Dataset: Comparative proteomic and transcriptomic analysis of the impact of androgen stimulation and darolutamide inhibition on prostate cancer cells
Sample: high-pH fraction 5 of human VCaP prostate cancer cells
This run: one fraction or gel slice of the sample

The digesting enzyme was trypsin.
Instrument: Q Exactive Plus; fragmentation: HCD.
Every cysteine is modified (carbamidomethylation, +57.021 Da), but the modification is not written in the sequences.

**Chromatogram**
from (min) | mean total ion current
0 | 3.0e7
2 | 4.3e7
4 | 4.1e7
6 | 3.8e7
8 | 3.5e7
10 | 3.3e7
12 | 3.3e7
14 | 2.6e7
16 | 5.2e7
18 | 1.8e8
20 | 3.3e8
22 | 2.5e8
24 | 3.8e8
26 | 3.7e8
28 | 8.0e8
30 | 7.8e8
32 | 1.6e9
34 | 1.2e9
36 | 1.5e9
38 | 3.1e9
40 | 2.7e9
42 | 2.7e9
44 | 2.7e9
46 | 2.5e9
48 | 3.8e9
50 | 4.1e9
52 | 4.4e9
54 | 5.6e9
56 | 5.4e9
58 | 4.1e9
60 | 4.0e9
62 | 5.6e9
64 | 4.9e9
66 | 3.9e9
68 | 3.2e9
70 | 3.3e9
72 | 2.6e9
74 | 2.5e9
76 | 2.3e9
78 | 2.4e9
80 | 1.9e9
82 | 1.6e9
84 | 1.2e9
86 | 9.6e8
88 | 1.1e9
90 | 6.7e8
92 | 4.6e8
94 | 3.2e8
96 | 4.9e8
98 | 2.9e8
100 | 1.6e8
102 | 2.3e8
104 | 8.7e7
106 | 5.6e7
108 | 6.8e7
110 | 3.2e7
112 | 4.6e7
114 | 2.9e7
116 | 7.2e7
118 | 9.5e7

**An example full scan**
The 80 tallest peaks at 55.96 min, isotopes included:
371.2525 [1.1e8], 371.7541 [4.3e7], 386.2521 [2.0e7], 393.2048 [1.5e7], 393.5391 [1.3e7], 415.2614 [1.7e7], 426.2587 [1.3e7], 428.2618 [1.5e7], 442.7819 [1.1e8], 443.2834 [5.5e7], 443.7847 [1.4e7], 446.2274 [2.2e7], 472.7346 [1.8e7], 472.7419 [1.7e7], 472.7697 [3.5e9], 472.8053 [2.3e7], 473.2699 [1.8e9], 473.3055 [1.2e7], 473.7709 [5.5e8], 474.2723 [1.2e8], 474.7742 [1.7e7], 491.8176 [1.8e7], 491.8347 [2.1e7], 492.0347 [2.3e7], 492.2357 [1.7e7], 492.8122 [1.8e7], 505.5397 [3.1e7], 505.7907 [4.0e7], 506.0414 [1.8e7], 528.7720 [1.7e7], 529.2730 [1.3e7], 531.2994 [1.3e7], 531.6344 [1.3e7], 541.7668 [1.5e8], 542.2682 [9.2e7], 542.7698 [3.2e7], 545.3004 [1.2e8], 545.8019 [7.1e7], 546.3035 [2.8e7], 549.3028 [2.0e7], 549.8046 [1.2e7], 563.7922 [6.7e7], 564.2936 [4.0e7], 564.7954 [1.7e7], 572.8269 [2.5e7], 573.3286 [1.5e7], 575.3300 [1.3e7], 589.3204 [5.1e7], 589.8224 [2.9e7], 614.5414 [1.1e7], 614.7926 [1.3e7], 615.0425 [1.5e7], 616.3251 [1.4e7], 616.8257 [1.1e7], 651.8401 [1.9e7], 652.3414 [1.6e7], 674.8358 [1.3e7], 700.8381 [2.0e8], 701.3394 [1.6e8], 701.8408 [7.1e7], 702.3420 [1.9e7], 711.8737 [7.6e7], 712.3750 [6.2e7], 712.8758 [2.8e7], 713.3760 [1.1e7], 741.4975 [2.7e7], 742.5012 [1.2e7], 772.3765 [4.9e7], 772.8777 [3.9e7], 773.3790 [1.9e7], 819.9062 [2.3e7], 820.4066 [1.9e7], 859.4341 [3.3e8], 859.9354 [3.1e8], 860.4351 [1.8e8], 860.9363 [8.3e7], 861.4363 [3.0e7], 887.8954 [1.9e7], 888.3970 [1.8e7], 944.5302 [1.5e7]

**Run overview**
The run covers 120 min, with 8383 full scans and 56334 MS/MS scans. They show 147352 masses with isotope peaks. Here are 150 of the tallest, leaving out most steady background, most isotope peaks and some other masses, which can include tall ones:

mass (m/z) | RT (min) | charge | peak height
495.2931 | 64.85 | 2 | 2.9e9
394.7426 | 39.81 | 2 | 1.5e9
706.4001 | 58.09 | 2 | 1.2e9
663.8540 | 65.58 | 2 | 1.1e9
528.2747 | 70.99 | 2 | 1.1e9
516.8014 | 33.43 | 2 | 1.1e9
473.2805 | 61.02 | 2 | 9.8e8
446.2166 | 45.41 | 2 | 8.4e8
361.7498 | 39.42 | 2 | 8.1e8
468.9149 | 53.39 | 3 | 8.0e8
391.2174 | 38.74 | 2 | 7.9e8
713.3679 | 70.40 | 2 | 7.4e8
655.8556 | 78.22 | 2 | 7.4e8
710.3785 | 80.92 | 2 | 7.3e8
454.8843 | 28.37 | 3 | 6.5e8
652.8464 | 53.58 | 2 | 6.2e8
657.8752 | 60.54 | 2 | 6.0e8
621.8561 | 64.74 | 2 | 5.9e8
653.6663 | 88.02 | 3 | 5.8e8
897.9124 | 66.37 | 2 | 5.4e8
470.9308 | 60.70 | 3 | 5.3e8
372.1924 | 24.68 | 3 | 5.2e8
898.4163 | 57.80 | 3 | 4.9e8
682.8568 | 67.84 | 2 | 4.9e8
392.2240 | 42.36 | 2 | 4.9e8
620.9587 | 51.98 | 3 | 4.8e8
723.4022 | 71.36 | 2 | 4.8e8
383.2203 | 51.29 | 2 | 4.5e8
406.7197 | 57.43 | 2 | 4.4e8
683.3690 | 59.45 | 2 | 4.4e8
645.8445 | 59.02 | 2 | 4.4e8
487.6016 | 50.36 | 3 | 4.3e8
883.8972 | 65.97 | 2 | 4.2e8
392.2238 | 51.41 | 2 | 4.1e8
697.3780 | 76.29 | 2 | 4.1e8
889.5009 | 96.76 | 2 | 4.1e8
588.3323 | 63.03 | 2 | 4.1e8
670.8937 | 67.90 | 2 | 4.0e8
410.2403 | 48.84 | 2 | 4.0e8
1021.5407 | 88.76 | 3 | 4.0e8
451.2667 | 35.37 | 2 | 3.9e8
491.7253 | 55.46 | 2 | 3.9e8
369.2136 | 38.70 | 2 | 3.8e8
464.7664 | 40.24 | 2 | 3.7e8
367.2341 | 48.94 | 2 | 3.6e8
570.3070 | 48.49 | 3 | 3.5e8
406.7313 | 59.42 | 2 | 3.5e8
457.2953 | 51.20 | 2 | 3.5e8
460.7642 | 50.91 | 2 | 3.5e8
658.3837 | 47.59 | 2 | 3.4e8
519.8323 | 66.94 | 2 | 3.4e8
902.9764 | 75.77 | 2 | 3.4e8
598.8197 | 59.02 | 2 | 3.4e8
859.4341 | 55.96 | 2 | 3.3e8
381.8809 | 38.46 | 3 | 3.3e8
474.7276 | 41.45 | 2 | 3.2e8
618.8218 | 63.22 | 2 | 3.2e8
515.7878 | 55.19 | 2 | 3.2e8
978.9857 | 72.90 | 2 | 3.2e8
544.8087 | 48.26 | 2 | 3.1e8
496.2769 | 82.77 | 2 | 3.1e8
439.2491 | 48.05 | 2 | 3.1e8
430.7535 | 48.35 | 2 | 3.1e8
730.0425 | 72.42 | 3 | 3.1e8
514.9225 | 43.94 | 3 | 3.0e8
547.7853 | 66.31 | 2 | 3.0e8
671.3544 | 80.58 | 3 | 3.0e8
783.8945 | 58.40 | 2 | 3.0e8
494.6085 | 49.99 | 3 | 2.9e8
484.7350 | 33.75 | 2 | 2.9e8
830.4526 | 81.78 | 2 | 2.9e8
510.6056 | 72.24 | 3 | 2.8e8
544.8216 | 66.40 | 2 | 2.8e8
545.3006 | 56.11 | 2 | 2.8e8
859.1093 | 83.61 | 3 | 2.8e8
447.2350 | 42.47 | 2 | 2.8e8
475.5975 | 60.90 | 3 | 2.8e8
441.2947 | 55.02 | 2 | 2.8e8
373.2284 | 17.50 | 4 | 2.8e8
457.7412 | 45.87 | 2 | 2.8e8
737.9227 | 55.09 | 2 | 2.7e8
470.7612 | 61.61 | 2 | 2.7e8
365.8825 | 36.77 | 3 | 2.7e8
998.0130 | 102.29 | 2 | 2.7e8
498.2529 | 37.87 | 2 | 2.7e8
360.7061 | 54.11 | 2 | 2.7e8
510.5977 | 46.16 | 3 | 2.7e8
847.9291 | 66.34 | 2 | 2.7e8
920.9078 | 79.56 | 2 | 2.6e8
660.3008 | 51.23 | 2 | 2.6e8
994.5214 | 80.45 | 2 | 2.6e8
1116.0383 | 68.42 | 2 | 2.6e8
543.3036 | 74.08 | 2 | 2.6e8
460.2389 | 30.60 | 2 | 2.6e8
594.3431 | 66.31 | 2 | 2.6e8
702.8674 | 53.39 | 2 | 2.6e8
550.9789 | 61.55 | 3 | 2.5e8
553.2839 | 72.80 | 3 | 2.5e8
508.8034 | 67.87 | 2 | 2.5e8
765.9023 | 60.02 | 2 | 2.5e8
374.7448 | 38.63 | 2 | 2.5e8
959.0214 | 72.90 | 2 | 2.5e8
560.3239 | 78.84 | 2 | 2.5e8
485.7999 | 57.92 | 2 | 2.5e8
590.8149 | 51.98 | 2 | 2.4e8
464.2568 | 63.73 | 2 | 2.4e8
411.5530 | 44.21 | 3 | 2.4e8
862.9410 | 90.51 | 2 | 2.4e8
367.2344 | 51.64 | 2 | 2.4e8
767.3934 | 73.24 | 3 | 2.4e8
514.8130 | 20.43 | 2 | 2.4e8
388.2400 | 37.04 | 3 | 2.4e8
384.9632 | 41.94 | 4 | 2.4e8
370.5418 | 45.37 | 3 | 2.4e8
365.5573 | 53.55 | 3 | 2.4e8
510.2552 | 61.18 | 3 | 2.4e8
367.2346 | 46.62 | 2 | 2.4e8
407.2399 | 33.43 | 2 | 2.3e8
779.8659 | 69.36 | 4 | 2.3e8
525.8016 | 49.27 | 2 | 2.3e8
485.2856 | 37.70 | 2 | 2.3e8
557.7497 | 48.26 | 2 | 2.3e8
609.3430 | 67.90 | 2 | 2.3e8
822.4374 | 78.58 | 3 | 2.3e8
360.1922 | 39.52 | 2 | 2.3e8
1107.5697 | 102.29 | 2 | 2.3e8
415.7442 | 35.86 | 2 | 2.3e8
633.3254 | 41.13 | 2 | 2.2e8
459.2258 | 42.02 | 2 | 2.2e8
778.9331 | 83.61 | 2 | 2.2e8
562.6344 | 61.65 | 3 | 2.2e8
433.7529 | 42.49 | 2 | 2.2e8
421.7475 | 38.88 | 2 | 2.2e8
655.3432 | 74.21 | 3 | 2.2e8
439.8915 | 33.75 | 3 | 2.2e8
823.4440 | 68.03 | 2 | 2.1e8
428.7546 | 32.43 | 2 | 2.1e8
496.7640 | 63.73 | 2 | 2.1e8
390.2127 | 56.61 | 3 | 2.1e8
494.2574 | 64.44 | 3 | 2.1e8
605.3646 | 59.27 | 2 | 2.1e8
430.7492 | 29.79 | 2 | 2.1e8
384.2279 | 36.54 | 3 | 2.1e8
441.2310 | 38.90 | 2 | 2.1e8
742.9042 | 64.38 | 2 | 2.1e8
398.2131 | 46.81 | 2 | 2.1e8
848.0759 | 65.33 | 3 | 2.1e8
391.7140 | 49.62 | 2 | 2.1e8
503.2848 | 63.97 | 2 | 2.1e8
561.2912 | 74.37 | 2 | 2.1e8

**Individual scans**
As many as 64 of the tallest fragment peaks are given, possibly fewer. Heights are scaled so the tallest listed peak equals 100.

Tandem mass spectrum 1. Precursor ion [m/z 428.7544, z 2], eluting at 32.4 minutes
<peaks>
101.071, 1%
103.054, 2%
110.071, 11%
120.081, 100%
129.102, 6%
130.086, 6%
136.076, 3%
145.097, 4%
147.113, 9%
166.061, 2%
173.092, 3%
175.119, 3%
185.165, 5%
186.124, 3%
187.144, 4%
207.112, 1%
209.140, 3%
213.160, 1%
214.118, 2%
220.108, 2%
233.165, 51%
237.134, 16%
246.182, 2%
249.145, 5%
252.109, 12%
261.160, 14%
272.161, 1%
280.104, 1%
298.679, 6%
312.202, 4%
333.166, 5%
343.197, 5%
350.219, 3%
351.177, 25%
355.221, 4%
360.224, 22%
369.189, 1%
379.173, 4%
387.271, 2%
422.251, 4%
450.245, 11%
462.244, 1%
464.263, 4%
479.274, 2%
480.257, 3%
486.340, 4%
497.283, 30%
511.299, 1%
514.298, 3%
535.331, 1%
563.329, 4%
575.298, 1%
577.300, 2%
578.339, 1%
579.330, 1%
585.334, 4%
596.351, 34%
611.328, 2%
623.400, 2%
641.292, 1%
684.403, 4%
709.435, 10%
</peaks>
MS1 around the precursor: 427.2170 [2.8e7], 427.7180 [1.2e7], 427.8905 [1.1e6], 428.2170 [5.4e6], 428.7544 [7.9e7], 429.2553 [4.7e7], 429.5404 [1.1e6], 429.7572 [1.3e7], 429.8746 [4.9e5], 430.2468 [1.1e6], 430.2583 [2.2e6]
Candidates, best first:
1. FLVHNVK (0.99)
Fragment matches: 147.113 is y1+ | 246.182 is y2+ | 596.351 is y5+ | 298.679 is y5++ | 709.435 is y6+ | 355.221 is y6++ | 261.160 is b2+ | 360.224 is b3+ | 497.283 is b4+ | 249.145 is b4++ | 611.328 is b5+ | 129.102 is y1-H2O+ | 130.086 is y1-NH3+ | 343.197 is y3-NH3+ | 480.257 is y4-NH3+ | 579.330 is y5-NH3+ | 479.274 is b4-H2O+ | 233.165 is a2+ | 185.165 is LV-CO internal | 186.124 is NV-CO internal | 209.140 is VH-CO internal | 213.160 is LV internal | 214.118 is NV internal | 237.134 is VH internal | 252.109 is HN internal | 350.219 is LVH internal | 351.177 is VHN internal | 450.245 is VHNV internal | 464.263 is LVHN internal | 110.071 is imm H | 120.081 is imm F

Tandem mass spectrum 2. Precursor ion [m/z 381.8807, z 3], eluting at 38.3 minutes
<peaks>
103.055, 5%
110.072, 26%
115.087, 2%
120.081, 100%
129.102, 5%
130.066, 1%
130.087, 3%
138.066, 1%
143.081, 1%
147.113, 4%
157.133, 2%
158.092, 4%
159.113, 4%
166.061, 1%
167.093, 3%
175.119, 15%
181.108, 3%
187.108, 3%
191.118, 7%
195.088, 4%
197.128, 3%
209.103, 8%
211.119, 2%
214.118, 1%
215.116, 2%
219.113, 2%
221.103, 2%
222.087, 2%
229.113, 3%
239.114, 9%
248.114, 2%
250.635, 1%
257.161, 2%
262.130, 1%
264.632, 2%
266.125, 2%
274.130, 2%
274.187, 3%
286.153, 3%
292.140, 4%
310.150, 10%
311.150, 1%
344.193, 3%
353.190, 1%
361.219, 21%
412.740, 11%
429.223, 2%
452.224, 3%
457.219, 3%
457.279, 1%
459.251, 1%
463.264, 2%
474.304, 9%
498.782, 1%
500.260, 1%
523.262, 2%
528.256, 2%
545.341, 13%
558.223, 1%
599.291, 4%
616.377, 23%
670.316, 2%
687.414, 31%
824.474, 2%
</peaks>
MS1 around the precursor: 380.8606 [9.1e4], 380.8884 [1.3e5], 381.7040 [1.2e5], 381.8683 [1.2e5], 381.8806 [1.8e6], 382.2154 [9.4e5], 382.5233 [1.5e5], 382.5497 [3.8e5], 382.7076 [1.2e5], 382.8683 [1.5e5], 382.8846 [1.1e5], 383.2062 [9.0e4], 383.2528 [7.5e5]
Candidates, best first:
1. FATHAAALSVR (0.99)
Fragment matches: 175.119 is y1+ | 274.187 is y2+ | 361.219 is y3+ | 474.304 is y4+ | 545.341 is y5+ | 616.377 is y6+ | 687.414 is y7+ | 824.474 is y8+ | 412.740 is y8++ | 463.264 is y9++ | 498.782 is y10++ | 219.113 is b2+ | 457.219 is b4+ | 229.113 is b4++ | 528.256 is b5+ | 264.632 is b5++ | 599.291 is b6+ | 158.092 is y1-NH3+ | 257.161 is y2-NH3+ | 344.193 is y3-NH3+ | 457.279 is y4-NH3+ | 191.118 is a2+ | 429.223 is a4+ | 500.260 is a5+ | 115.087 is AA-CO internal | 143.081 is AA internal | 159.113 is SV-CO internal | 181.108 is HA-CO internal | 187.108 is SV internal | 209.103 is HA internal | 211.119 is TH-CO internal | 214.118 is AAA internal | 221.103 is TH-H2O internal | 239.114 is TH internal | 292.140 is ATH-H2O internal | 310.150 is ATH internal | 110.072 is imm H | 120.081 is imm F

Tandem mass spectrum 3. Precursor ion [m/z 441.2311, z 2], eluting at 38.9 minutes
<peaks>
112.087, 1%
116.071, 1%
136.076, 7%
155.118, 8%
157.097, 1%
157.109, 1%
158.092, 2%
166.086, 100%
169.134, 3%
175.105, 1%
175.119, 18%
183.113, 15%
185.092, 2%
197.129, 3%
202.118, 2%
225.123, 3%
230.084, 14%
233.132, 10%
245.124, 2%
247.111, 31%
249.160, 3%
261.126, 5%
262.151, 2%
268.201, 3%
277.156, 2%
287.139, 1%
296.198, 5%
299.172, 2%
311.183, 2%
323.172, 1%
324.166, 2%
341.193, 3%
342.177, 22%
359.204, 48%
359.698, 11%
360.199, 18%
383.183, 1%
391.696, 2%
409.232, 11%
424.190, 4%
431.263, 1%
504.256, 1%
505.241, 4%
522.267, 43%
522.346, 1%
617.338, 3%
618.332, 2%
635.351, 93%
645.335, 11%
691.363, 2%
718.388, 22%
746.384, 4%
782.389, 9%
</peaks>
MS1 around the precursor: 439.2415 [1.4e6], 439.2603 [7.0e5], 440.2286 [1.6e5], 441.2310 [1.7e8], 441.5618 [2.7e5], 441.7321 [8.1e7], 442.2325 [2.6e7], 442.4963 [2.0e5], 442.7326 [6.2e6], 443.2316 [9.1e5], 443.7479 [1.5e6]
Candidates, best first:
1. VM(ox)LYPSR (0.99)
Fragment matches: 175.119 is y1+ | 262.151 is y2+ | 359.204 is y3+ | 522.267 is y4+ | 635.351 is y5+ | 782.389 is y6+ | 391.696 is y6++ | 247.111 is b2+ | 360.199 is b3+ | 157.109 is y1-H2O+ | 158.092 is y1-NH3+ | 245.124 is y2-NH3+ | 341.193 is y3-H2O+ | 342.177 is y3-NH3+ | 504.256 is y4-H2O+ | 617.338 is y5-H2O+ | 718.388 is y6-CH4SO+ | 359.698 is y6-CH4SO++ | 383.183 is y6-NH3++ | 183.113 is b2-CH4SO+ | 296.198 is b3-CH4SO+ | 409.232 is p-CH4SO++ | 157.097 is PS-CO internal | 185.092 is PS internal | 233.132 is M(ox)L-CO internal | 249.160 is LY-CO internal | 261.126 is M(ox)L internal | 277.156 is LY internal | 424.190 is M(ox)LY internal | 112.087 is imm R-NH3 | 136.076 is imm Y

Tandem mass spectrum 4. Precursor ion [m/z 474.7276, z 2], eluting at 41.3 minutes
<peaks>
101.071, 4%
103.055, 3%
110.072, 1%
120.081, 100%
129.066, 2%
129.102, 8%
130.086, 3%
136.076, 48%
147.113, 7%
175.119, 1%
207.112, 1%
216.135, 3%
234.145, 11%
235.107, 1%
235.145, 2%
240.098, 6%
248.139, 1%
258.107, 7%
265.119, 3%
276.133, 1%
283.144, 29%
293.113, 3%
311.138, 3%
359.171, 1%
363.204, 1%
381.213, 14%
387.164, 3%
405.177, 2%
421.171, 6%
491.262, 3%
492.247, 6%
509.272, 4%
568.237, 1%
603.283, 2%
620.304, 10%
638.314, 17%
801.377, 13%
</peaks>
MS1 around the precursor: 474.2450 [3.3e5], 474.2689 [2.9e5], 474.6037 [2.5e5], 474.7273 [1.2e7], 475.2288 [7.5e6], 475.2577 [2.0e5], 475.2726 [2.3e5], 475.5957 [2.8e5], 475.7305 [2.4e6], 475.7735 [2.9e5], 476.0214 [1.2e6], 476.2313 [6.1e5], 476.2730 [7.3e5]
Candidates, best first:
1. FYEQFSK (0.99)
Fragment matches: 147.113 is y1+ | 234.145 is y2+ | 381.213 is y3+ | 509.272 is y4+ | 638.314 is y5+ | 801.377 is y6+ | 311.138 is b2+ | 568.237 is b4+ | 129.102 is y1-H2O+ | 130.086 is y1-NH3+ | 216.135 is y2-H2O+ | 363.204 is y3-H2O+ | 491.262 is y4-H2O+ | 492.247 is y4-NH3+ | 620.304 is y5-H2O+ | 283.144 is a2+ | 207.112 is FS-CO internal | 235.107 is FS internal | 240.098 is EQ-H2O internal | 248.139 is QF-CO internal | 258.107 is EQ internal | 265.119 is YE-CO internal | 276.133 is QF internal | 293.113 is YE internal | 387.164 is EQF-H2O internal | 405.177 is EQF internal | 421.171 is YEQ internal | 101.071 is imm Q | 120.081 is imm F | 136.076 is imm Y

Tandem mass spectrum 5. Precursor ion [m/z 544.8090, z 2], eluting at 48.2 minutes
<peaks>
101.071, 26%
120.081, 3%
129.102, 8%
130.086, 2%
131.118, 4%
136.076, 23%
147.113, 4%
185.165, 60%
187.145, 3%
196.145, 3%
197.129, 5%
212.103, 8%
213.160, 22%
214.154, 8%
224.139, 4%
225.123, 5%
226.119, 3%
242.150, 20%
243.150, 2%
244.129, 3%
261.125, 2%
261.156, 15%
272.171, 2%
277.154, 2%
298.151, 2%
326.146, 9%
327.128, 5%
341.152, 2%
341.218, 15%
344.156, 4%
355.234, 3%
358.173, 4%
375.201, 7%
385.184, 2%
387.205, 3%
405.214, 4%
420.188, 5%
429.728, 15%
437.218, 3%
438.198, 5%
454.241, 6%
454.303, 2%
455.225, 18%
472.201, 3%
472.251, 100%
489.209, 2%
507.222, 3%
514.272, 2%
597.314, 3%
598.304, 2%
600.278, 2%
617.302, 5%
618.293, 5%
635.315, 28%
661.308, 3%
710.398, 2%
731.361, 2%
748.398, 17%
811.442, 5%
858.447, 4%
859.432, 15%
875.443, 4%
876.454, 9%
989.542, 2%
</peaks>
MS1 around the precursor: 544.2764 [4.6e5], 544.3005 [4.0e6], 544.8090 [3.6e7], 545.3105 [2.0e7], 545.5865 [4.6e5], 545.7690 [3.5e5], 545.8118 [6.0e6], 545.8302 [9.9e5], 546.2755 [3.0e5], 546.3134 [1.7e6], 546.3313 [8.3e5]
Candidates, best first:
1. VLQLYPNNK (0.99)
Fragment matches: 147.113 is y1+ | 261.156 is y2+ | 375.201 is y3+ | 472.251 is y4+ | 635.315 is y5+ | 748.398 is y6+ | 876.454 is y7+ | 989.542 is y8+ | 213.160 is b2+ | 341.218 is b3+ | 454.303 is b4+ | 129.102 is y1-H2O+ | 130.086 is y1-NH3+ | 244.129 is y2-NH3+ | 358.173 is y3-NH3+ | 454.241 is y4-H2O+ | 455.225 is y4-NH3+ | 618.293 is y5-NH3+ | 859.432 is y7-NH3+ | 811.442 is b7-NH3+ | 185.165 is a2+ | 212.103 is PN internal | 214.154 is LQ-CO internal | 242.150 is LQ internal | 261.125 is YP internal | 277.154 is LY internal | 326.146 is PNN internal | 355.234 is LQL internal | 405.214 is QLY internal | 489.209 is YPNN internal | 101.071 is imm Q | 136.076 is imm Y

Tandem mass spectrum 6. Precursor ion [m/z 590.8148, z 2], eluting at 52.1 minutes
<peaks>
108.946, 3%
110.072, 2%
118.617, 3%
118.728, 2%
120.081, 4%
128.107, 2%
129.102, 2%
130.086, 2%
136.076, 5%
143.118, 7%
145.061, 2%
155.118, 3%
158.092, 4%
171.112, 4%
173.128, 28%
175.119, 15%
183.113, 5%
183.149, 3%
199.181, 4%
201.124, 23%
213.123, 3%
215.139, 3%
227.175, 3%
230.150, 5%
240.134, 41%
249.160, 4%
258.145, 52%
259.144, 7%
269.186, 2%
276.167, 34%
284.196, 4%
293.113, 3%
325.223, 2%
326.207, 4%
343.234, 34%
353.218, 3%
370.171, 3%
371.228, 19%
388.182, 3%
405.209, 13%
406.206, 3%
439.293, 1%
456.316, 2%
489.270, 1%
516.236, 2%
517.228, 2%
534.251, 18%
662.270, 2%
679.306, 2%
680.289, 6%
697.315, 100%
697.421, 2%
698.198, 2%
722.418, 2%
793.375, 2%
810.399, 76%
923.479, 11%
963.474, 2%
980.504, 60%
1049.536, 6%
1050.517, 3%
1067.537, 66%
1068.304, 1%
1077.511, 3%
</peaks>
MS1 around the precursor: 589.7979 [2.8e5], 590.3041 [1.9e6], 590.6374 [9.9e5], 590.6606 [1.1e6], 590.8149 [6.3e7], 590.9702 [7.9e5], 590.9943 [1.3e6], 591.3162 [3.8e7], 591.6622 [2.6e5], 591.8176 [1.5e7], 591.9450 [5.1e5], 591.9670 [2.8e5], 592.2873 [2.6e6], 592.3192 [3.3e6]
Candidates, best first:
1. ISGLIYEETR (0.99)
Fragment matches: 175.119 is y1+ | 276.167 is y2+ | 405.209 is y3+ | 534.251 is y4+ | 697.315 is y5+ | 810.399 is y6+ | 923.479 is y7+ | 980.504 is y8+ | 1067.537 is y9+ | 201.124 is b2+ | 258.145 is b3+ | 371.228 is b4+ | 158.092 is y1-NH3+ | 388.182 is y3-NH3+ | 516.236 is y4-H2O+ | 517.228 is y4-NH3+ | 679.306 is y5-H2O+ | 680.289 is y5-NH3+ | 793.375 is y6-NH3+ | 963.474 is y8-NH3+ | 1050.517 is y9-NH3+ | 183.113 is b2-H2O+ | 240.134 is b3-H2O+ | 353.218 is b4-H2O+ | 173.128 is a2+ | 230.150 is a3+ | 343.234 is a4+ | 143.118 is GL-CO internal | 145.061 is SG internal | 171.112 is GL internal | 199.181 is LI-CO internal | 227.175 is LI internal | 284.196 is GLI internal | 293.113 is YE internal | 136.076 is imm Y

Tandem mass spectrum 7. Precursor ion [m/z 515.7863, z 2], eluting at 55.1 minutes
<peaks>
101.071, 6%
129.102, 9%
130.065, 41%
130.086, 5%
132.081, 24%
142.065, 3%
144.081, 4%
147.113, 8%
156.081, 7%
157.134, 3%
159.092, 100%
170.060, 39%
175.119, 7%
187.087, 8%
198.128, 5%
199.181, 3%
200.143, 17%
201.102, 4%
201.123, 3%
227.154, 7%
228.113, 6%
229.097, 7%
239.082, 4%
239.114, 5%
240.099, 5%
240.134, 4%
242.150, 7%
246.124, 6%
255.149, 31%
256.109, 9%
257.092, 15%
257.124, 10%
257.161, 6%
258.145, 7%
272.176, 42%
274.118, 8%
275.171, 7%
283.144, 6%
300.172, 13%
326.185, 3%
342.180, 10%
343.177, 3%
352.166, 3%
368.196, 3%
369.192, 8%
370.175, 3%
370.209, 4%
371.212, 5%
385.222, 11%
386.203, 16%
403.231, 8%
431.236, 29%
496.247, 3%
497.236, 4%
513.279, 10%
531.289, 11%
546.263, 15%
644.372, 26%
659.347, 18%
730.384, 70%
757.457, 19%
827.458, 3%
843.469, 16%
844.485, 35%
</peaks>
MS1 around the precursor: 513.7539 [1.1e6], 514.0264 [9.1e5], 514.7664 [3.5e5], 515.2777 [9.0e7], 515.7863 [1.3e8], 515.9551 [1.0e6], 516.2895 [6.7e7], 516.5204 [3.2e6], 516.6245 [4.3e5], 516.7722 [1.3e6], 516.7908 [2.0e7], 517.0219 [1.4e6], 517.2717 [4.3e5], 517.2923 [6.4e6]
Candidates, best first:
1. WSLLQQQK (0.99)
Fragment matches: 147.113 is y1+ | 275.171 is y2+ | 403.231 is y3+ | 531.289 is y4+ | 644.372 is y5+ | 757.457 is y6+ | 844.485 is y7+ | 274.118 is b2+ | 129.102 is y1-H2O+ | 130.086 is y1-NH3+ | 257.161 is y2-H2O+ | 258.145 is y2-NH3+ | 385.222 is y3-H2O+ | 386.203 is y3-NH3+ | 513.279 is y4-H2O+ | 827.458 is y7-NH3+ | 256.109 is b2-H2O+ | 369.192 is b3-H2O+ | 246.124 is a2+ | 370.209 is LQQ internal | 101.071 is imm Q | 159.092 is imm W
Probable co-eluting peptide: WLAIDANAR, charge 2, m/z 515.28; its peaks: 175.119 is y1+ | 300.172 is b2+ | 431.236 is y4+ | 546.263 is y5+ | 659.347 is y6+ | 730.384 is y7+ | 843.469 is y8+

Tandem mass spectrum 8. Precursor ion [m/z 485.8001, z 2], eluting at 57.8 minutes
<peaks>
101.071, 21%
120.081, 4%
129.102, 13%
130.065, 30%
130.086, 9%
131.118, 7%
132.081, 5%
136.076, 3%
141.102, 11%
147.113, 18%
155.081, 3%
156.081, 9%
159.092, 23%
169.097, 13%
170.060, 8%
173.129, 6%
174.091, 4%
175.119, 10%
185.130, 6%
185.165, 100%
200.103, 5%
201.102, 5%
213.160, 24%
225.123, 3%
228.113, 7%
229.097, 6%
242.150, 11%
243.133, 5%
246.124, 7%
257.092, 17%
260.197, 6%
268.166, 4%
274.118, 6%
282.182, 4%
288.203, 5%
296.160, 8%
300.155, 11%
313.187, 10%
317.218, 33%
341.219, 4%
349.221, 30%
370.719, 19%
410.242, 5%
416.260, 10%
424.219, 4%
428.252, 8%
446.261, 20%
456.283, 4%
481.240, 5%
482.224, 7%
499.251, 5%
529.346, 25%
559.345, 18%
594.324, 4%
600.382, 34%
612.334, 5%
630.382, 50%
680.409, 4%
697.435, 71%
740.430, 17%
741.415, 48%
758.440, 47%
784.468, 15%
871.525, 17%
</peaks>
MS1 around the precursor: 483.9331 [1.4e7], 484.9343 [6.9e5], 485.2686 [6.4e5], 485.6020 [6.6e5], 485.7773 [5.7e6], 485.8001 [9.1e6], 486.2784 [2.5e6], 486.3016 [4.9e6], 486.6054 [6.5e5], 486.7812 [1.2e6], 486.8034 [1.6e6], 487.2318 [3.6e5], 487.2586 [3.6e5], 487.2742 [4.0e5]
Candidates, best first:
1. VLQALEGLK (0.99)
Fragment matches: 147.113 is y1+ | 260.197 is y2+ | 317.218 is y3+ | 446.261 is y4+ | 559.345 is y5+ | 630.382 is y6+ | 758.440 is y7+ | 871.525 is y8+ | 213.160 is b2+ | 341.219 is b3+ | 129.102 is y1-H2O+ | 130.086 is y1-NH3+ | 428.252 is y4-H2O+ | 740.430 is y7-H2O+ | 741.415 is y7-NH3+ | 370.719 is y7-H2O++ | 185.165 is a2+ | 185.130 is AL internal | 200.103 is QA internal | 225.123 is LE-H2O internal | 242.150 is LQ internal | 243.133 is LE internal | 300.155 is LEG internal | 313.187 is LQA internal | 101.071 is imm Q

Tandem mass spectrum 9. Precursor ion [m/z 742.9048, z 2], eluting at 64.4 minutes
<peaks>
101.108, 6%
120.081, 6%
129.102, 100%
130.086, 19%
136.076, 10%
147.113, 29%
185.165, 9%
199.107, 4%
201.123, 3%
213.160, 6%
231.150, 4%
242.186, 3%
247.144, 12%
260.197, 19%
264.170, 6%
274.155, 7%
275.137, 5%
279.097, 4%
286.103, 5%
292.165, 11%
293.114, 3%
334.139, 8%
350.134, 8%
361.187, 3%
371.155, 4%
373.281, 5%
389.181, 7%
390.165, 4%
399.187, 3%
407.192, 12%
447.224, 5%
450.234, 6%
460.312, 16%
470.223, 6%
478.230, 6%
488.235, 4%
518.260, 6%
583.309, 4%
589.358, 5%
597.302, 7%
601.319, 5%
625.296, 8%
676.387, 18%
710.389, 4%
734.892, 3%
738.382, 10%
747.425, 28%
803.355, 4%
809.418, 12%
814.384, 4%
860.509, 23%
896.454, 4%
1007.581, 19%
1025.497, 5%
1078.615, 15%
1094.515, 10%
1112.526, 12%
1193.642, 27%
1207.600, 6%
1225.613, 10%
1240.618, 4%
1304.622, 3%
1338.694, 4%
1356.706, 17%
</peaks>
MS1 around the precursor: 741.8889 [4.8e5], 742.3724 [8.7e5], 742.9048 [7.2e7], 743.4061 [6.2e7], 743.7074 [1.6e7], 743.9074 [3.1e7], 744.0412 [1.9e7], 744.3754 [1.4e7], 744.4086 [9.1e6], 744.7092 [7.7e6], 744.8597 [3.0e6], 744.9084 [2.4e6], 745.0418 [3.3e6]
Candidates, best first:
1. KYDAFLASESLIK (0.99)
Fragment matches: 147.113 is y1+ | 260.197 is y2+ | 373.281 is y3+ | 460.312 is y4+ | 589.358 is y5+ | 676.387 is y6+ | 747.425 is y7+ | 860.509 is y8+ | 1007.581 is y9+ | 1078.615 is y10+ | 1193.642 is y11+ | 1356.706 is y12+ | 292.165 is b2+ | 407.192 is b3+ | 478.230 is b4+ | 625.296 is b5+ | 738.382 is b6+ | 809.418 is b7+ | 896.454 is b8+ | 1025.497 is b9+ | 1112.526 is b10+ | 1225.613 is b11+ | 1338.694 is b12+ | 129.102 is y1-H2O+ | 130.086 is y1-NH3+ | 242.186 is y2-H2O+ | 274.155 is b2-H2O+ | 275.137 is b2-NH3+ | 389.181 is b3-H2O+ | 390.165 is b3-NH3+ | 1094.515 is b10-H2O+ | 1207.600 is b11-H2O+ | 101.108 is a1+ | 264.170 is a2+ | 450.234 is a4+ | 597.302 is a5+ | 710.389 is a6+ | 201.123 is SL internal | 279.097 is YD internal | 334.139 is DAF internal | 350.134 is YDA internal | 447.224 is DAFL internal | 120.081 is imm F | 136.076 is imm Y

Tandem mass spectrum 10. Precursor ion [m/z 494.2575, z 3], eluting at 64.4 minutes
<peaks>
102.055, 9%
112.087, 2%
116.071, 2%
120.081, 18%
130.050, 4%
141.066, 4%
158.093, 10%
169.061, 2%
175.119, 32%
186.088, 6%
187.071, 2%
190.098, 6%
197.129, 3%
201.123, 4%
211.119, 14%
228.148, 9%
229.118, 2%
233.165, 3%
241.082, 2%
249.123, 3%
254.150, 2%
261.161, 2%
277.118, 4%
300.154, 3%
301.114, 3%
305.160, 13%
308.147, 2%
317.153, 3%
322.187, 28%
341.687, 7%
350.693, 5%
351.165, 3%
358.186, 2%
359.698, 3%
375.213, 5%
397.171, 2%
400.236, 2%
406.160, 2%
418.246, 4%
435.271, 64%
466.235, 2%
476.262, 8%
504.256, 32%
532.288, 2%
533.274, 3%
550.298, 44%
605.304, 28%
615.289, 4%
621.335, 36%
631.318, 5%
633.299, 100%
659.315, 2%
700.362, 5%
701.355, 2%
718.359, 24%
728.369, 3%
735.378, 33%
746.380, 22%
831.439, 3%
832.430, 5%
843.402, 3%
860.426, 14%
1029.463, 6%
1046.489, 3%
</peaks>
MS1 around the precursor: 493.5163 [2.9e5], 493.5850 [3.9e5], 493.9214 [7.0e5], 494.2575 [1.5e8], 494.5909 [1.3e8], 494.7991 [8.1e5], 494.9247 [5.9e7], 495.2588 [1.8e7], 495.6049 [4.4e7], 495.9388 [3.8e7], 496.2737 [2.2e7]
Candidates, best first:
1. ARFEELNADLFR (0.99)
Fragment matches: 175.119 is y1+ | 322.187 is y2+ | 435.271 is y3+ | 550.298 is y4+ | 621.335 is y5+ | 735.378 is y6+ | 228.148 is b2+ | 375.213 is b3+ | 504.256 is b4+ | 633.299 is b5+ | 317.153 is b5++ | 746.380 is b6+ | 860.426 is b7+ | 466.235 is b8++ | 1046.489 is b9+ | 158.093 is y1-NH3+ | 305.160 is y2-NH3+ | 418.246 is y3-NH3+ | 532.288 is y4-H2O+ | 533.274 is y4-NH3+ | 718.359 is y6-NH3+ | 831.439 is y7-NH3+ | 211.119 is b2-NH3+ | 358.186 is b3-NH3+ | 615.289 is b5-H2O+ | 308.147 is b5-H2O++ | 728.369 is b6-H2O+ | 843.402 is b7-NH3+ | 1029.463 is b9-NH3+ | 476.262 is a4+ | 605.304 is a5+ | 832.430 is a7+ | 186.088 is NA internal | 187.071 is AD internal | 201.123 is DL-CO internal | 229.118 is DL internal | 233.165 is LF-CO internal | 249.123 is FE-CO internal | 261.161 is LF internal | 277.118 is FE internal | 300.154 is ADL internal | 301.114 is NAD internal | 406.160 is FEE internal | 102.055 is imm E | 112.087 is imm R-NH3 | 120.081 is imm F

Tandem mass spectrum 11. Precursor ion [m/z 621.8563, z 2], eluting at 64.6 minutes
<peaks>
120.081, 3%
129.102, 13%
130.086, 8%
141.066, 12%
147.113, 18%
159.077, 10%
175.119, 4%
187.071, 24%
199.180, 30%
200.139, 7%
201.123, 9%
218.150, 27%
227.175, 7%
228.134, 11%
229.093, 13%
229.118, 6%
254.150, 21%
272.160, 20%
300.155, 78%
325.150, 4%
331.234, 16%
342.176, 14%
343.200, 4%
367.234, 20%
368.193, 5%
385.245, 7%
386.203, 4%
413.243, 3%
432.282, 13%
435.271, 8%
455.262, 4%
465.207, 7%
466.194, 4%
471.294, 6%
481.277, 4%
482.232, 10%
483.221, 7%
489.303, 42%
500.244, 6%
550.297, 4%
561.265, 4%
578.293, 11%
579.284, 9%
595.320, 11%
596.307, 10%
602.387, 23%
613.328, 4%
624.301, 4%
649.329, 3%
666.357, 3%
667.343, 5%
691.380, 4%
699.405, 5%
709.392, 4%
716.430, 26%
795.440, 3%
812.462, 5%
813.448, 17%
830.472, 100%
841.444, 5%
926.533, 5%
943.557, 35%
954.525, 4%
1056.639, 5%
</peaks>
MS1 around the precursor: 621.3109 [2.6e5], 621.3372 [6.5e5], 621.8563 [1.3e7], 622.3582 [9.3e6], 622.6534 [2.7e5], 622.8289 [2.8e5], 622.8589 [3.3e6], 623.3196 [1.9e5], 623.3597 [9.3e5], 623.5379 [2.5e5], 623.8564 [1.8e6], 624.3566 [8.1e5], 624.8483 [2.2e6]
Candidates, best first:
1. ADLINNLGTIAK (0.99)
Fragment matches: 147.113 is y1+ | 218.150 is y2+ | 331.234 is y3+ | 432.282 is y4+ | 489.303 is y5+ | 602.387 is y6+ | 716.430 is y7+ | 830.472 is y8+ | 943.557 is y9+ | 1056.639 is y10+ | 187.071 is b2+ | 300.155 is b3+ | 413.243 is b4+ | 129.102 is y1-H2O+ | 130.086 is y1-NH3+ | 200.139 is y2-H2O+ | 201.123 is y2-NH3+ | 471.294 is y5-H2O+ | 699.405 is y7-NH3+ | 812.462 is y8-H2O+ | 813.448 is y8-NH3+ | 926.533 is y9-NH3+ | 624.301 is b6-NH3+ | 159.077 is a2+ | 272.160 is a3+ | 385.245 is a4+ | 199.180 is LI-CO internal | 227.175 is LI internal | 228.134 is IN internal | 229.093 is NN internal | 229.118 is DL internal | 342.176 is INN internal | 343.200 is GTIA internal | 386.203 is NLGT internal | 455.262 is LINN internal

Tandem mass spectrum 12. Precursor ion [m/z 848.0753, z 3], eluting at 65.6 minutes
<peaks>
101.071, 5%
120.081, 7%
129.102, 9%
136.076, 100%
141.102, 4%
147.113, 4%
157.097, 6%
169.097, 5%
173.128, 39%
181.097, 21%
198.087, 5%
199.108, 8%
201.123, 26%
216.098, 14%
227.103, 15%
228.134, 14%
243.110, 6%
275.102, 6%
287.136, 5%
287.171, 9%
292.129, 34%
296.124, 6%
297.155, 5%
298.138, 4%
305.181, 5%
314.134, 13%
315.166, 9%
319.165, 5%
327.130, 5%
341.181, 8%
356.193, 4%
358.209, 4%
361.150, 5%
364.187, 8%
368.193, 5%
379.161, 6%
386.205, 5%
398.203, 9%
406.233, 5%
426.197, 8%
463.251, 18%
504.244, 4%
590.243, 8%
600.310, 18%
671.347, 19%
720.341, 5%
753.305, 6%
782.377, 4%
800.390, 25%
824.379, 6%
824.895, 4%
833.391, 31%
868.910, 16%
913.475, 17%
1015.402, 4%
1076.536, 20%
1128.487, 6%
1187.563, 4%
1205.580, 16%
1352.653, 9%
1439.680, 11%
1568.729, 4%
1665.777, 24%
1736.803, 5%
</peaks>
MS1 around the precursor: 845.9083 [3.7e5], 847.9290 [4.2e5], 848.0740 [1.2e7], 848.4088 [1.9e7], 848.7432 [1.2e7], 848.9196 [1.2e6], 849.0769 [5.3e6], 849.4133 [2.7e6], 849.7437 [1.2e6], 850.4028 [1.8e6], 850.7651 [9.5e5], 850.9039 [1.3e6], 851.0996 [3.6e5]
Candidates, best first:
1. SLYQSAGVAPESFEYIEAHGTGTK (0.99)
Fragment matches: 147.113 is y1+ | 305.181 is y3+ | 406.233 is y4+ | 463.251 is y5+ | 600.310 is y6+ | 671.347 is y7+ | 800.390 is y8+ | 913.475 is y9+ | 1076.536 is y10+ | 1205.580 is y11+ | 1352.653 is y12+ | 1439.680 is y13+ | 720.341 is y13++ | 1568.729 is y14+ | 1665.777 is y15+ | 833.391 is y15++ | 1736.803 is y16+ | 868.910 is y16++ | 201.123 is b2+ | 364.187 is b3+ | 129.102 is y1-H2O+ | 287.171 is y3-H2O+ | 782.377 is y8-H2O+ | 1187.563 is y11-H2O+ | 824.379 is y15-H2O++ | 173.128 is a2+ | 141.102 is AP-CO internal | 157.097 is GV internal | 169.097 is AP internal | 198.087 is QS-H2O internal | 199.108 is PE-CO internal | 216.098 is QS internal | 227.103 is PE internal | 228.134 is AGV internal | 287.136 is QSA internal | 292.129 is YQ internal | 296.124 is PES-H2O internal | 298.138 is APE internal | 314.134 is PES internal | 315.166 is SAGV internal | 361.150 is YQS-H2O internal | 379.161 is YQS internal | 590.243 is PESFE internal | 753.305 is PESFEY internal | 101.071 is imm Q | 120.081 is imm F | 136.076 is imm Y

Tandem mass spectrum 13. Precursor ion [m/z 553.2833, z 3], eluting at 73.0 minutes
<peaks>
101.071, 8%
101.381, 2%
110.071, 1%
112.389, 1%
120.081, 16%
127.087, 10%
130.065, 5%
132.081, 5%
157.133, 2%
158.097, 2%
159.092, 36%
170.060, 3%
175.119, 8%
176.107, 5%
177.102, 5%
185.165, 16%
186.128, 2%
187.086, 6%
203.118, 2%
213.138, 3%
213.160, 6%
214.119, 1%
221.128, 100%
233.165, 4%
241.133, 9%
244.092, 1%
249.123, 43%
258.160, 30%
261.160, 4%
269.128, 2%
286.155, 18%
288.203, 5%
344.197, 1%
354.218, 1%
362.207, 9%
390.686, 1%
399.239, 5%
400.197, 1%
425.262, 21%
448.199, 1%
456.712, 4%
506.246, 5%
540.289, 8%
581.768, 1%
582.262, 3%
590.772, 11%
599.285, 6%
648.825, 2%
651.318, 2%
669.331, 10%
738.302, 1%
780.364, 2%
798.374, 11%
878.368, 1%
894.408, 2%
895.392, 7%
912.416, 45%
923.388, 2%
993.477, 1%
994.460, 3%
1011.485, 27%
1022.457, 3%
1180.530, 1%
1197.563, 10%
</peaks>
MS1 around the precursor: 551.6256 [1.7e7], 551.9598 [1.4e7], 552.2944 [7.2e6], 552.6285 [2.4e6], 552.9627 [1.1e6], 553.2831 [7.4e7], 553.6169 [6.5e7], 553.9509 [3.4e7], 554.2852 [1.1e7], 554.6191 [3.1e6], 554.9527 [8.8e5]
Candidates, best first:
1. TFLVWVNEEDHLR (0.99)
Fragment matches: 175.119 is y1+ | 288.203 is y2+ | 425.262 is y3+ | 540.289 is y4+ | 669.331 is y5+ | 798.374 is y6+ | 912.416 is y7+ | 456.712 is y7++ | 1011.485 is y8+ | 506.246 is y8++ | 1197.563 is y9+ | 599.285 is y9++ | 648.825 is y10++ | 249.123 is b2+ | 362.207 is b3+ | 651.318 is y5-H2O+ | 780.364 is y6-H2O+ | 390.686 is y6-H2O++ | 894.408 is y7-H2O+ | 895.392 is y7-NH3+ | 448.199 is y7-NH3++ | 993.477 is y8-H2O+ | 994.460 is y8-NH3+ | 1180.530 is y9-NH3+ | 590.772 is y9-NH3++ | 344.197 is b3-H2O+ | 221.128 is a2+ | 185.165 is LV-CO internal | 213.160 is LV internal | 214.119 is VN internal | 233.165 is FL-CO internal | 244.092 is NE internal | 258.160 is VW-CO internal | 261.160 is FL internal | 286.155 is VW internal | 399.239 is LVW internal | 400.197 is WVN internal | 110.071 is imm H | 120.081 is imm F | 159.092 is imm W

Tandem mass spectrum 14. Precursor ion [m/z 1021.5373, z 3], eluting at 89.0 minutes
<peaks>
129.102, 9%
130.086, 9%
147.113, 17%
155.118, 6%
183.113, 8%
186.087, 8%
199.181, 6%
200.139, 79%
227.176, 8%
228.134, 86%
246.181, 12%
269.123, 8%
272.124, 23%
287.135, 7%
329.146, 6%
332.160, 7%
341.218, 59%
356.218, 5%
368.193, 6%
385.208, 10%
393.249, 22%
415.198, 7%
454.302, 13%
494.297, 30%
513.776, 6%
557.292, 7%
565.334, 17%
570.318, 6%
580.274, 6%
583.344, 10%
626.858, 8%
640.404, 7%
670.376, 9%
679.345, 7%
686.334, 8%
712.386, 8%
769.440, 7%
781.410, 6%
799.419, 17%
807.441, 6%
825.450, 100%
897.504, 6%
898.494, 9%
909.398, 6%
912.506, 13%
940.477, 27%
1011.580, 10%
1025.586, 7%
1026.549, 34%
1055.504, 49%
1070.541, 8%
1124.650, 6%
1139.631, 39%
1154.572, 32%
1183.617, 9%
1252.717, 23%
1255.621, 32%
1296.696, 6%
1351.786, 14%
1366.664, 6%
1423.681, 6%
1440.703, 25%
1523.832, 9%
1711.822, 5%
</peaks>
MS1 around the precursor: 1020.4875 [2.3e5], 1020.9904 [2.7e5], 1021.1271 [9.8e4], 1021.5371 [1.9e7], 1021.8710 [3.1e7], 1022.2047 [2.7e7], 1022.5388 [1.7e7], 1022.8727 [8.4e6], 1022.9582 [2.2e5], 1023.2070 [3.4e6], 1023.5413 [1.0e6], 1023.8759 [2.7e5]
Candidates, best first:
1. NIILEEGKEILVGDVGQTVDDPYATFVK (0.99)
Fragment matches: 147.113 is y1+ | 246.181 is y2+ | 393.249 is y3+ | 494.297 is y4+ | 565.334 is y5+ | 825.450 is y7+ | 940.477 is y8+ | 1055.504 is y9+ | 1154.572 is y10+ | 1255.621 is y11+ | 1440.703 is y13+ | 1711.822 is y16+ | 228.134 is b2+ | 341.218 is b3+ | 454.302 is b4+ | 583.344 is b5+ | 712.386 is b6+ | 897.504 is b8+ | 1026.549 is b9+ | 513.776 is b9++ | 1139.631 is b10+ | 570.318 is b10++ | 1252.717 is b11+ | 626.858 is b11++ | 1351.786 is b12+ | 1523.832 is b14+ | 129.102 is y1-H2O+ | 130.086 is y1-NH3+ | 807.441 is y7-H2O+ | 1366.664 is y12-NH3+ | 1423.681 is y13-NH3+ | 200.139 is a2+ | 186.087 is GQ internal | 199.181 is II-CO internal | 227.176 is II internal | 269.123 is GQT-H2O internal | 272.124 is VGD internal | 287.135 is GQT internal | 329.146 is GDVG internal | 332.160 is PYA internal | 356.218 is ILE internal | 385.208 is LVGD internal | 580.274 is PYATF internal | 679.345 is PYATFV internal

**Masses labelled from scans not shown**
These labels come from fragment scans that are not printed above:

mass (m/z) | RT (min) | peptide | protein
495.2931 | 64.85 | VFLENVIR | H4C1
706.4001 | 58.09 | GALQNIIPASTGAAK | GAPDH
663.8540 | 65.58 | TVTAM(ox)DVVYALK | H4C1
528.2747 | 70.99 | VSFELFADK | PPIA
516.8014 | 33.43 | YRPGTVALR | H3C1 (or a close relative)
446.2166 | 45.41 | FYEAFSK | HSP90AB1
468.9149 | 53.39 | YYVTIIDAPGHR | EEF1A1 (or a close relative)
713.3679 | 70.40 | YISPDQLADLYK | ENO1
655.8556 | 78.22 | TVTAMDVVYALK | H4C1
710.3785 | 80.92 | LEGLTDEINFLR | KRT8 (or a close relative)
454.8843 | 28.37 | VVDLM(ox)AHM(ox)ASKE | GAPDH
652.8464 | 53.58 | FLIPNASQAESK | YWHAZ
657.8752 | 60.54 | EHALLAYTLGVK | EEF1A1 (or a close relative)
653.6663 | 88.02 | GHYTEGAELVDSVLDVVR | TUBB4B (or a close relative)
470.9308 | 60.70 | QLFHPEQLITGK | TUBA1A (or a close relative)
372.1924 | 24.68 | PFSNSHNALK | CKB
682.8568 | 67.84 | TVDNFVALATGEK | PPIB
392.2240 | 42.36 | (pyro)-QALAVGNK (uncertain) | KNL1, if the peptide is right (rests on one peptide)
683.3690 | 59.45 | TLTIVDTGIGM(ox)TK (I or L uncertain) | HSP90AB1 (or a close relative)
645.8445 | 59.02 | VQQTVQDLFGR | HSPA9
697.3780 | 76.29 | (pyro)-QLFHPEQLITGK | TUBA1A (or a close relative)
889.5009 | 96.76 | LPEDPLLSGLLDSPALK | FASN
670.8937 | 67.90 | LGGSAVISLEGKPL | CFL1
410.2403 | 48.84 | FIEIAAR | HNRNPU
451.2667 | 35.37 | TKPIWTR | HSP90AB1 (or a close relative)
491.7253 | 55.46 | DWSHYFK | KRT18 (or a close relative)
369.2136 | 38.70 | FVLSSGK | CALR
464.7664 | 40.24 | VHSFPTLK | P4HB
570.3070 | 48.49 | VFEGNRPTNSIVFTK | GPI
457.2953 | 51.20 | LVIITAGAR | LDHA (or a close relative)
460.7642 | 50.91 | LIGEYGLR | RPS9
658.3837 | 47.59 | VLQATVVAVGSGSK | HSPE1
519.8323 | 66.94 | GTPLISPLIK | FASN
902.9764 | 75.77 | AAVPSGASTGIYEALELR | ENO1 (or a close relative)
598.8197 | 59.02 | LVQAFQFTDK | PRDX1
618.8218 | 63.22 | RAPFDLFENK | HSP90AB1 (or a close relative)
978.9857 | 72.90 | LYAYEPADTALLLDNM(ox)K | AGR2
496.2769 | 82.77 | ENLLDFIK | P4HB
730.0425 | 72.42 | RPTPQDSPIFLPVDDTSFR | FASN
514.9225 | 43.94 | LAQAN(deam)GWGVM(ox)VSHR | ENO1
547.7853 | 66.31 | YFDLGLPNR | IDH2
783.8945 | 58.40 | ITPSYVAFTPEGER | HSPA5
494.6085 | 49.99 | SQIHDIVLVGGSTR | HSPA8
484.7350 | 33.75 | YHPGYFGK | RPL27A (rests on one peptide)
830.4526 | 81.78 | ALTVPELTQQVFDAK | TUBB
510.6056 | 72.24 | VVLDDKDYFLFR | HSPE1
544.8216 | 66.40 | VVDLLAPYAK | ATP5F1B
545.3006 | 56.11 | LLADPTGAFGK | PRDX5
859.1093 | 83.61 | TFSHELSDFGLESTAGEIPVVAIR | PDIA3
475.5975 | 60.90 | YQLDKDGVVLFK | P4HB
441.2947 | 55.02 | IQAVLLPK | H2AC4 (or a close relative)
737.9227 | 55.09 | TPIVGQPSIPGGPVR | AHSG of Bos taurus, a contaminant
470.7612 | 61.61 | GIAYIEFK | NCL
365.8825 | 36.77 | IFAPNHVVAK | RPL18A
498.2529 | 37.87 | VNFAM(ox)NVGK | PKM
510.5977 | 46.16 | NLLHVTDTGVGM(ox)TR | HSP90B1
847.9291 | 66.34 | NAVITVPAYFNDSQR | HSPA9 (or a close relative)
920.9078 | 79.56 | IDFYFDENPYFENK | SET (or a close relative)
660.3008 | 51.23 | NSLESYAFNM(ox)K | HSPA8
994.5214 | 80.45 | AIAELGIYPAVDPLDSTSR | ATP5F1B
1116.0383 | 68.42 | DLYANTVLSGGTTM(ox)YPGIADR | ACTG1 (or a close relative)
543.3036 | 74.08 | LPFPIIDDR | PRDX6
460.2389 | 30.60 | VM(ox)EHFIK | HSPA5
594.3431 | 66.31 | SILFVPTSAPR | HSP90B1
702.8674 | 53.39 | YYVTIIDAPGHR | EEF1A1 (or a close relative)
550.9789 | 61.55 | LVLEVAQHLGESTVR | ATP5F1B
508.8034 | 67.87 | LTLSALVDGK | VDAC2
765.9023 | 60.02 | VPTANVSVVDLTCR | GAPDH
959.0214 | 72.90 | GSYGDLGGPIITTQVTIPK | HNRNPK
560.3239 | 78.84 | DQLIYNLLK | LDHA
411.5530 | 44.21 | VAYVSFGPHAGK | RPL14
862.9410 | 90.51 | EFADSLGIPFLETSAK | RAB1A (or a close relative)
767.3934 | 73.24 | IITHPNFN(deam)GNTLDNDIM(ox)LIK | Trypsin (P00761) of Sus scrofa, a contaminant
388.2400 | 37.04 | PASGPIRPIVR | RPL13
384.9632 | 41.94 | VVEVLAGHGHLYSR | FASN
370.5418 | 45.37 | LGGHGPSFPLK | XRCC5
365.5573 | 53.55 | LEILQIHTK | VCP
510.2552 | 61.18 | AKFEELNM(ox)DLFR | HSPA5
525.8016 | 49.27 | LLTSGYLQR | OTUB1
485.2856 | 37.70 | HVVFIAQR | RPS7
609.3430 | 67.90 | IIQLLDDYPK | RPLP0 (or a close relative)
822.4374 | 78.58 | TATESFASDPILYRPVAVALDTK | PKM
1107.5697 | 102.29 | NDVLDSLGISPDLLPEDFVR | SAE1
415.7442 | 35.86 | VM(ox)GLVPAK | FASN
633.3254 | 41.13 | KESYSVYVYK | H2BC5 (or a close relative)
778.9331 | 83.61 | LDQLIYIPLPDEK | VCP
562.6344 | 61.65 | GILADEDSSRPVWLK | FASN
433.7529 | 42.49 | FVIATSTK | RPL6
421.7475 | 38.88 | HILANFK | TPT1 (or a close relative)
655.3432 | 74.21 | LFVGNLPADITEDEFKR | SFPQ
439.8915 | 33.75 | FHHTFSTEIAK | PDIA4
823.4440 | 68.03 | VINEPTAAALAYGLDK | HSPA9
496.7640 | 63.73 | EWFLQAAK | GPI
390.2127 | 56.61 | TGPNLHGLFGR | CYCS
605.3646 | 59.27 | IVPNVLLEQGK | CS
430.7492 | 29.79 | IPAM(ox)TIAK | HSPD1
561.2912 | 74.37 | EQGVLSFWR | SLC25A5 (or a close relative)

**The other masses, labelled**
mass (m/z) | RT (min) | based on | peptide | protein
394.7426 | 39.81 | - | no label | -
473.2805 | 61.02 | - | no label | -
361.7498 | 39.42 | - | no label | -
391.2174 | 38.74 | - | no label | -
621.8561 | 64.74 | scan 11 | ADLINNLGTIAK | HSP90AB1 (or a close relative)
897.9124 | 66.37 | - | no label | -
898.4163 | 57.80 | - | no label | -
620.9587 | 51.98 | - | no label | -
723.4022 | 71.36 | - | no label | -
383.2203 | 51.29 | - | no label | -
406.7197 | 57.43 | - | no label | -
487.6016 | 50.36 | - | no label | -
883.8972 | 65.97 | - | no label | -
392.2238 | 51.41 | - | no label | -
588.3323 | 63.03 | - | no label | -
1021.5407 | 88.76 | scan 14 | NIILEEGKEILVGDVGQTVDDPYATFVK | CFL1
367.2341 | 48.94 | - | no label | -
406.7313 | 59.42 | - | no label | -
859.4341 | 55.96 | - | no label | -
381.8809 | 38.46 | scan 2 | FATHAAALSVR | SFPQ
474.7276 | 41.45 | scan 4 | FYEQFSK | HSP90AA1
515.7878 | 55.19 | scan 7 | WSLLQQQK | KRT8 (or a close relative)
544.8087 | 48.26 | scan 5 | VLQLYPNNK | FKBP4
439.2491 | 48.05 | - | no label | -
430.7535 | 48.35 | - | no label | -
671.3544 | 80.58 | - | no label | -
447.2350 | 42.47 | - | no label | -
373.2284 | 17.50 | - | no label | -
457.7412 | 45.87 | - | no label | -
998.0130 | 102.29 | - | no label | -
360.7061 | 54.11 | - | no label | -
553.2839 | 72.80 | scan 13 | TFLVWVNEEDHLR | CKB
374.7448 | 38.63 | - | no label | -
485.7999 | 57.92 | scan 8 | VLQALEGLK | RPS19
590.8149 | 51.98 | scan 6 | ISGLIYEETR | H4C1
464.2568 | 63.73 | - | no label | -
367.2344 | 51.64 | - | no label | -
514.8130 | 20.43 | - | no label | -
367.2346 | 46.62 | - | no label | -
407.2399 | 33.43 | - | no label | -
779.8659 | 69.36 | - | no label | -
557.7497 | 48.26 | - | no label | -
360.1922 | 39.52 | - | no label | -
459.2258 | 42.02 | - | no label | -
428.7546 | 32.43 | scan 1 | FLVHNVK | RPL32
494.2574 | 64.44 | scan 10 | ARFEELNADLFR | HSPA8 (or a close relative)
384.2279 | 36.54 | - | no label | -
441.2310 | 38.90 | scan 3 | VM(ox)LYPSR | RPL35A
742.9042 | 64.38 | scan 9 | KYDAFLASESLIK | RPL10A
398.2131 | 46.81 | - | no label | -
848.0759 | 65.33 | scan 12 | SLYQSAGVAPESFEYIEAHGTGTK | FASN
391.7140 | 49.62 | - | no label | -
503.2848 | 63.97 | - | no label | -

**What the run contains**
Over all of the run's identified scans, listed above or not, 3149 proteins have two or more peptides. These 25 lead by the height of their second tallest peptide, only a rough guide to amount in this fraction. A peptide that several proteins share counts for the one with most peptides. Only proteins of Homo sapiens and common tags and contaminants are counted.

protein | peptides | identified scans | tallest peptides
Histone H4 (H4C1, P62805) | 9 | 127 | 2.9e9 1.1e9 3.7e8
Glyceraldehyde-3-phosphate dehydrogenase (GAPDH, P04406) | 22 | 135 | 1.2e9 1.0e9 6.5e8
Histone H2A type 1-B/E (H2AC4, P04908) (or a close relative) | 4 | 32 | 3.9e9 1.0e9 2.8e8
Elongation factor 1-alpha 1 (EEF1A1, P68104) (or a close relative) | 21 | 104 | 9.9e8 8.0e8 6.0e8
Heat shock protein HSP 90-beta (HSP90AB1, P08238) | 37 | 82 | 8.4e8 5.9e8 4.4e8
Tubulin alpha-1A chain (TUBA1A, Q71U36) (or a close relative) | 19 | 67 | 5.5e8 5.3e8 3.5e8
Keratin, type II cytoskeletal 8 (KRT8, P05787) | 34 | 56 | 7.3e8 5.3e8 3.2e8
Creatine kinase B-type (CKB, P12277) | 22 | 72 | 6.1e8 5.2e8 2.5e8
Histone H2B type 1-D (H2BC5, P58876) (or a close relative) | 8 | 77 | 2.8e9 4.9e8 2.2e8
Isoform 3 of Nucleoside diphosphate kinase B (NME2, P22392-2) (or a close relative) | 12 | 24 | 4.7e8 4.1e8 1.0e8
Stress-70 protein, mitochondrial (HSPA9, P38646) | 26 | 45 | 4.4e8 4.0e8 2.7e8
Cofilin-1 (CFL1, P23528) | 11 | 26 | 4.0e8 4.0e8 7.1e7
Endoplasmic reticulum chaperone BiP (HSPA5, P11021) | 33 | 72 | 4.4e8 3.8e8 3.0e8
Fatty acid synthase (FASN, P49327) | 82 | 159 | 4.1e8 3.4e8 3.4e8
Alpha-enolase (ENO1, P06733) | 22 | 58 | 7.4e8 3.4e8 3.0e8
Heat shock cognate 71 kDa protein (HSPA8, P11142) | 25 | 74 | 3.6e8 3.3e8 2.9e8
Protein disulfide-isomerase (P4HB, P07237) | 21 | 41 | 3.7e8 3.1e8 2.8e8
ATP synthase F(1) complex subunit beta, mitochondrial (ATP5F1B, P06576) | 22 | 54 | 3.8e8 2.8e8 2.6e8
10 kDa heat shock protein, mitochondrial (HSPE1, P61604) | 7 | 16 | 3.4e8 2.8e8 7.5e7
Endoplasmin (HSP90B1, P14625) | 28 | 82 | 3.2e8 2.7e8 2.6e8
Tubulin beta-4B chain (TUBB4B, P68371) | 24 | 62 | 5.8e8 2.7e8 2.3e8
Actin, cytoplasmic 2 (ACTG1, P63261) (or a close relative) | 16 | 43 | 4.8e8 2.6e8 2.0e8
L-lactate dehydrogenase A chain (LDHA, P00338) | 16 | 32 | 3.5e8 2.5e8 1.6e8
Ras-related protein Rab-1A (RAB1A, P62820) | 13 | 37 | 4.8e8 2.4e8 6.0e7
Pyruvate kinase PKM (PKM, P14618) | 22 | 48 | 2.7e8 2.3e8 1.3e8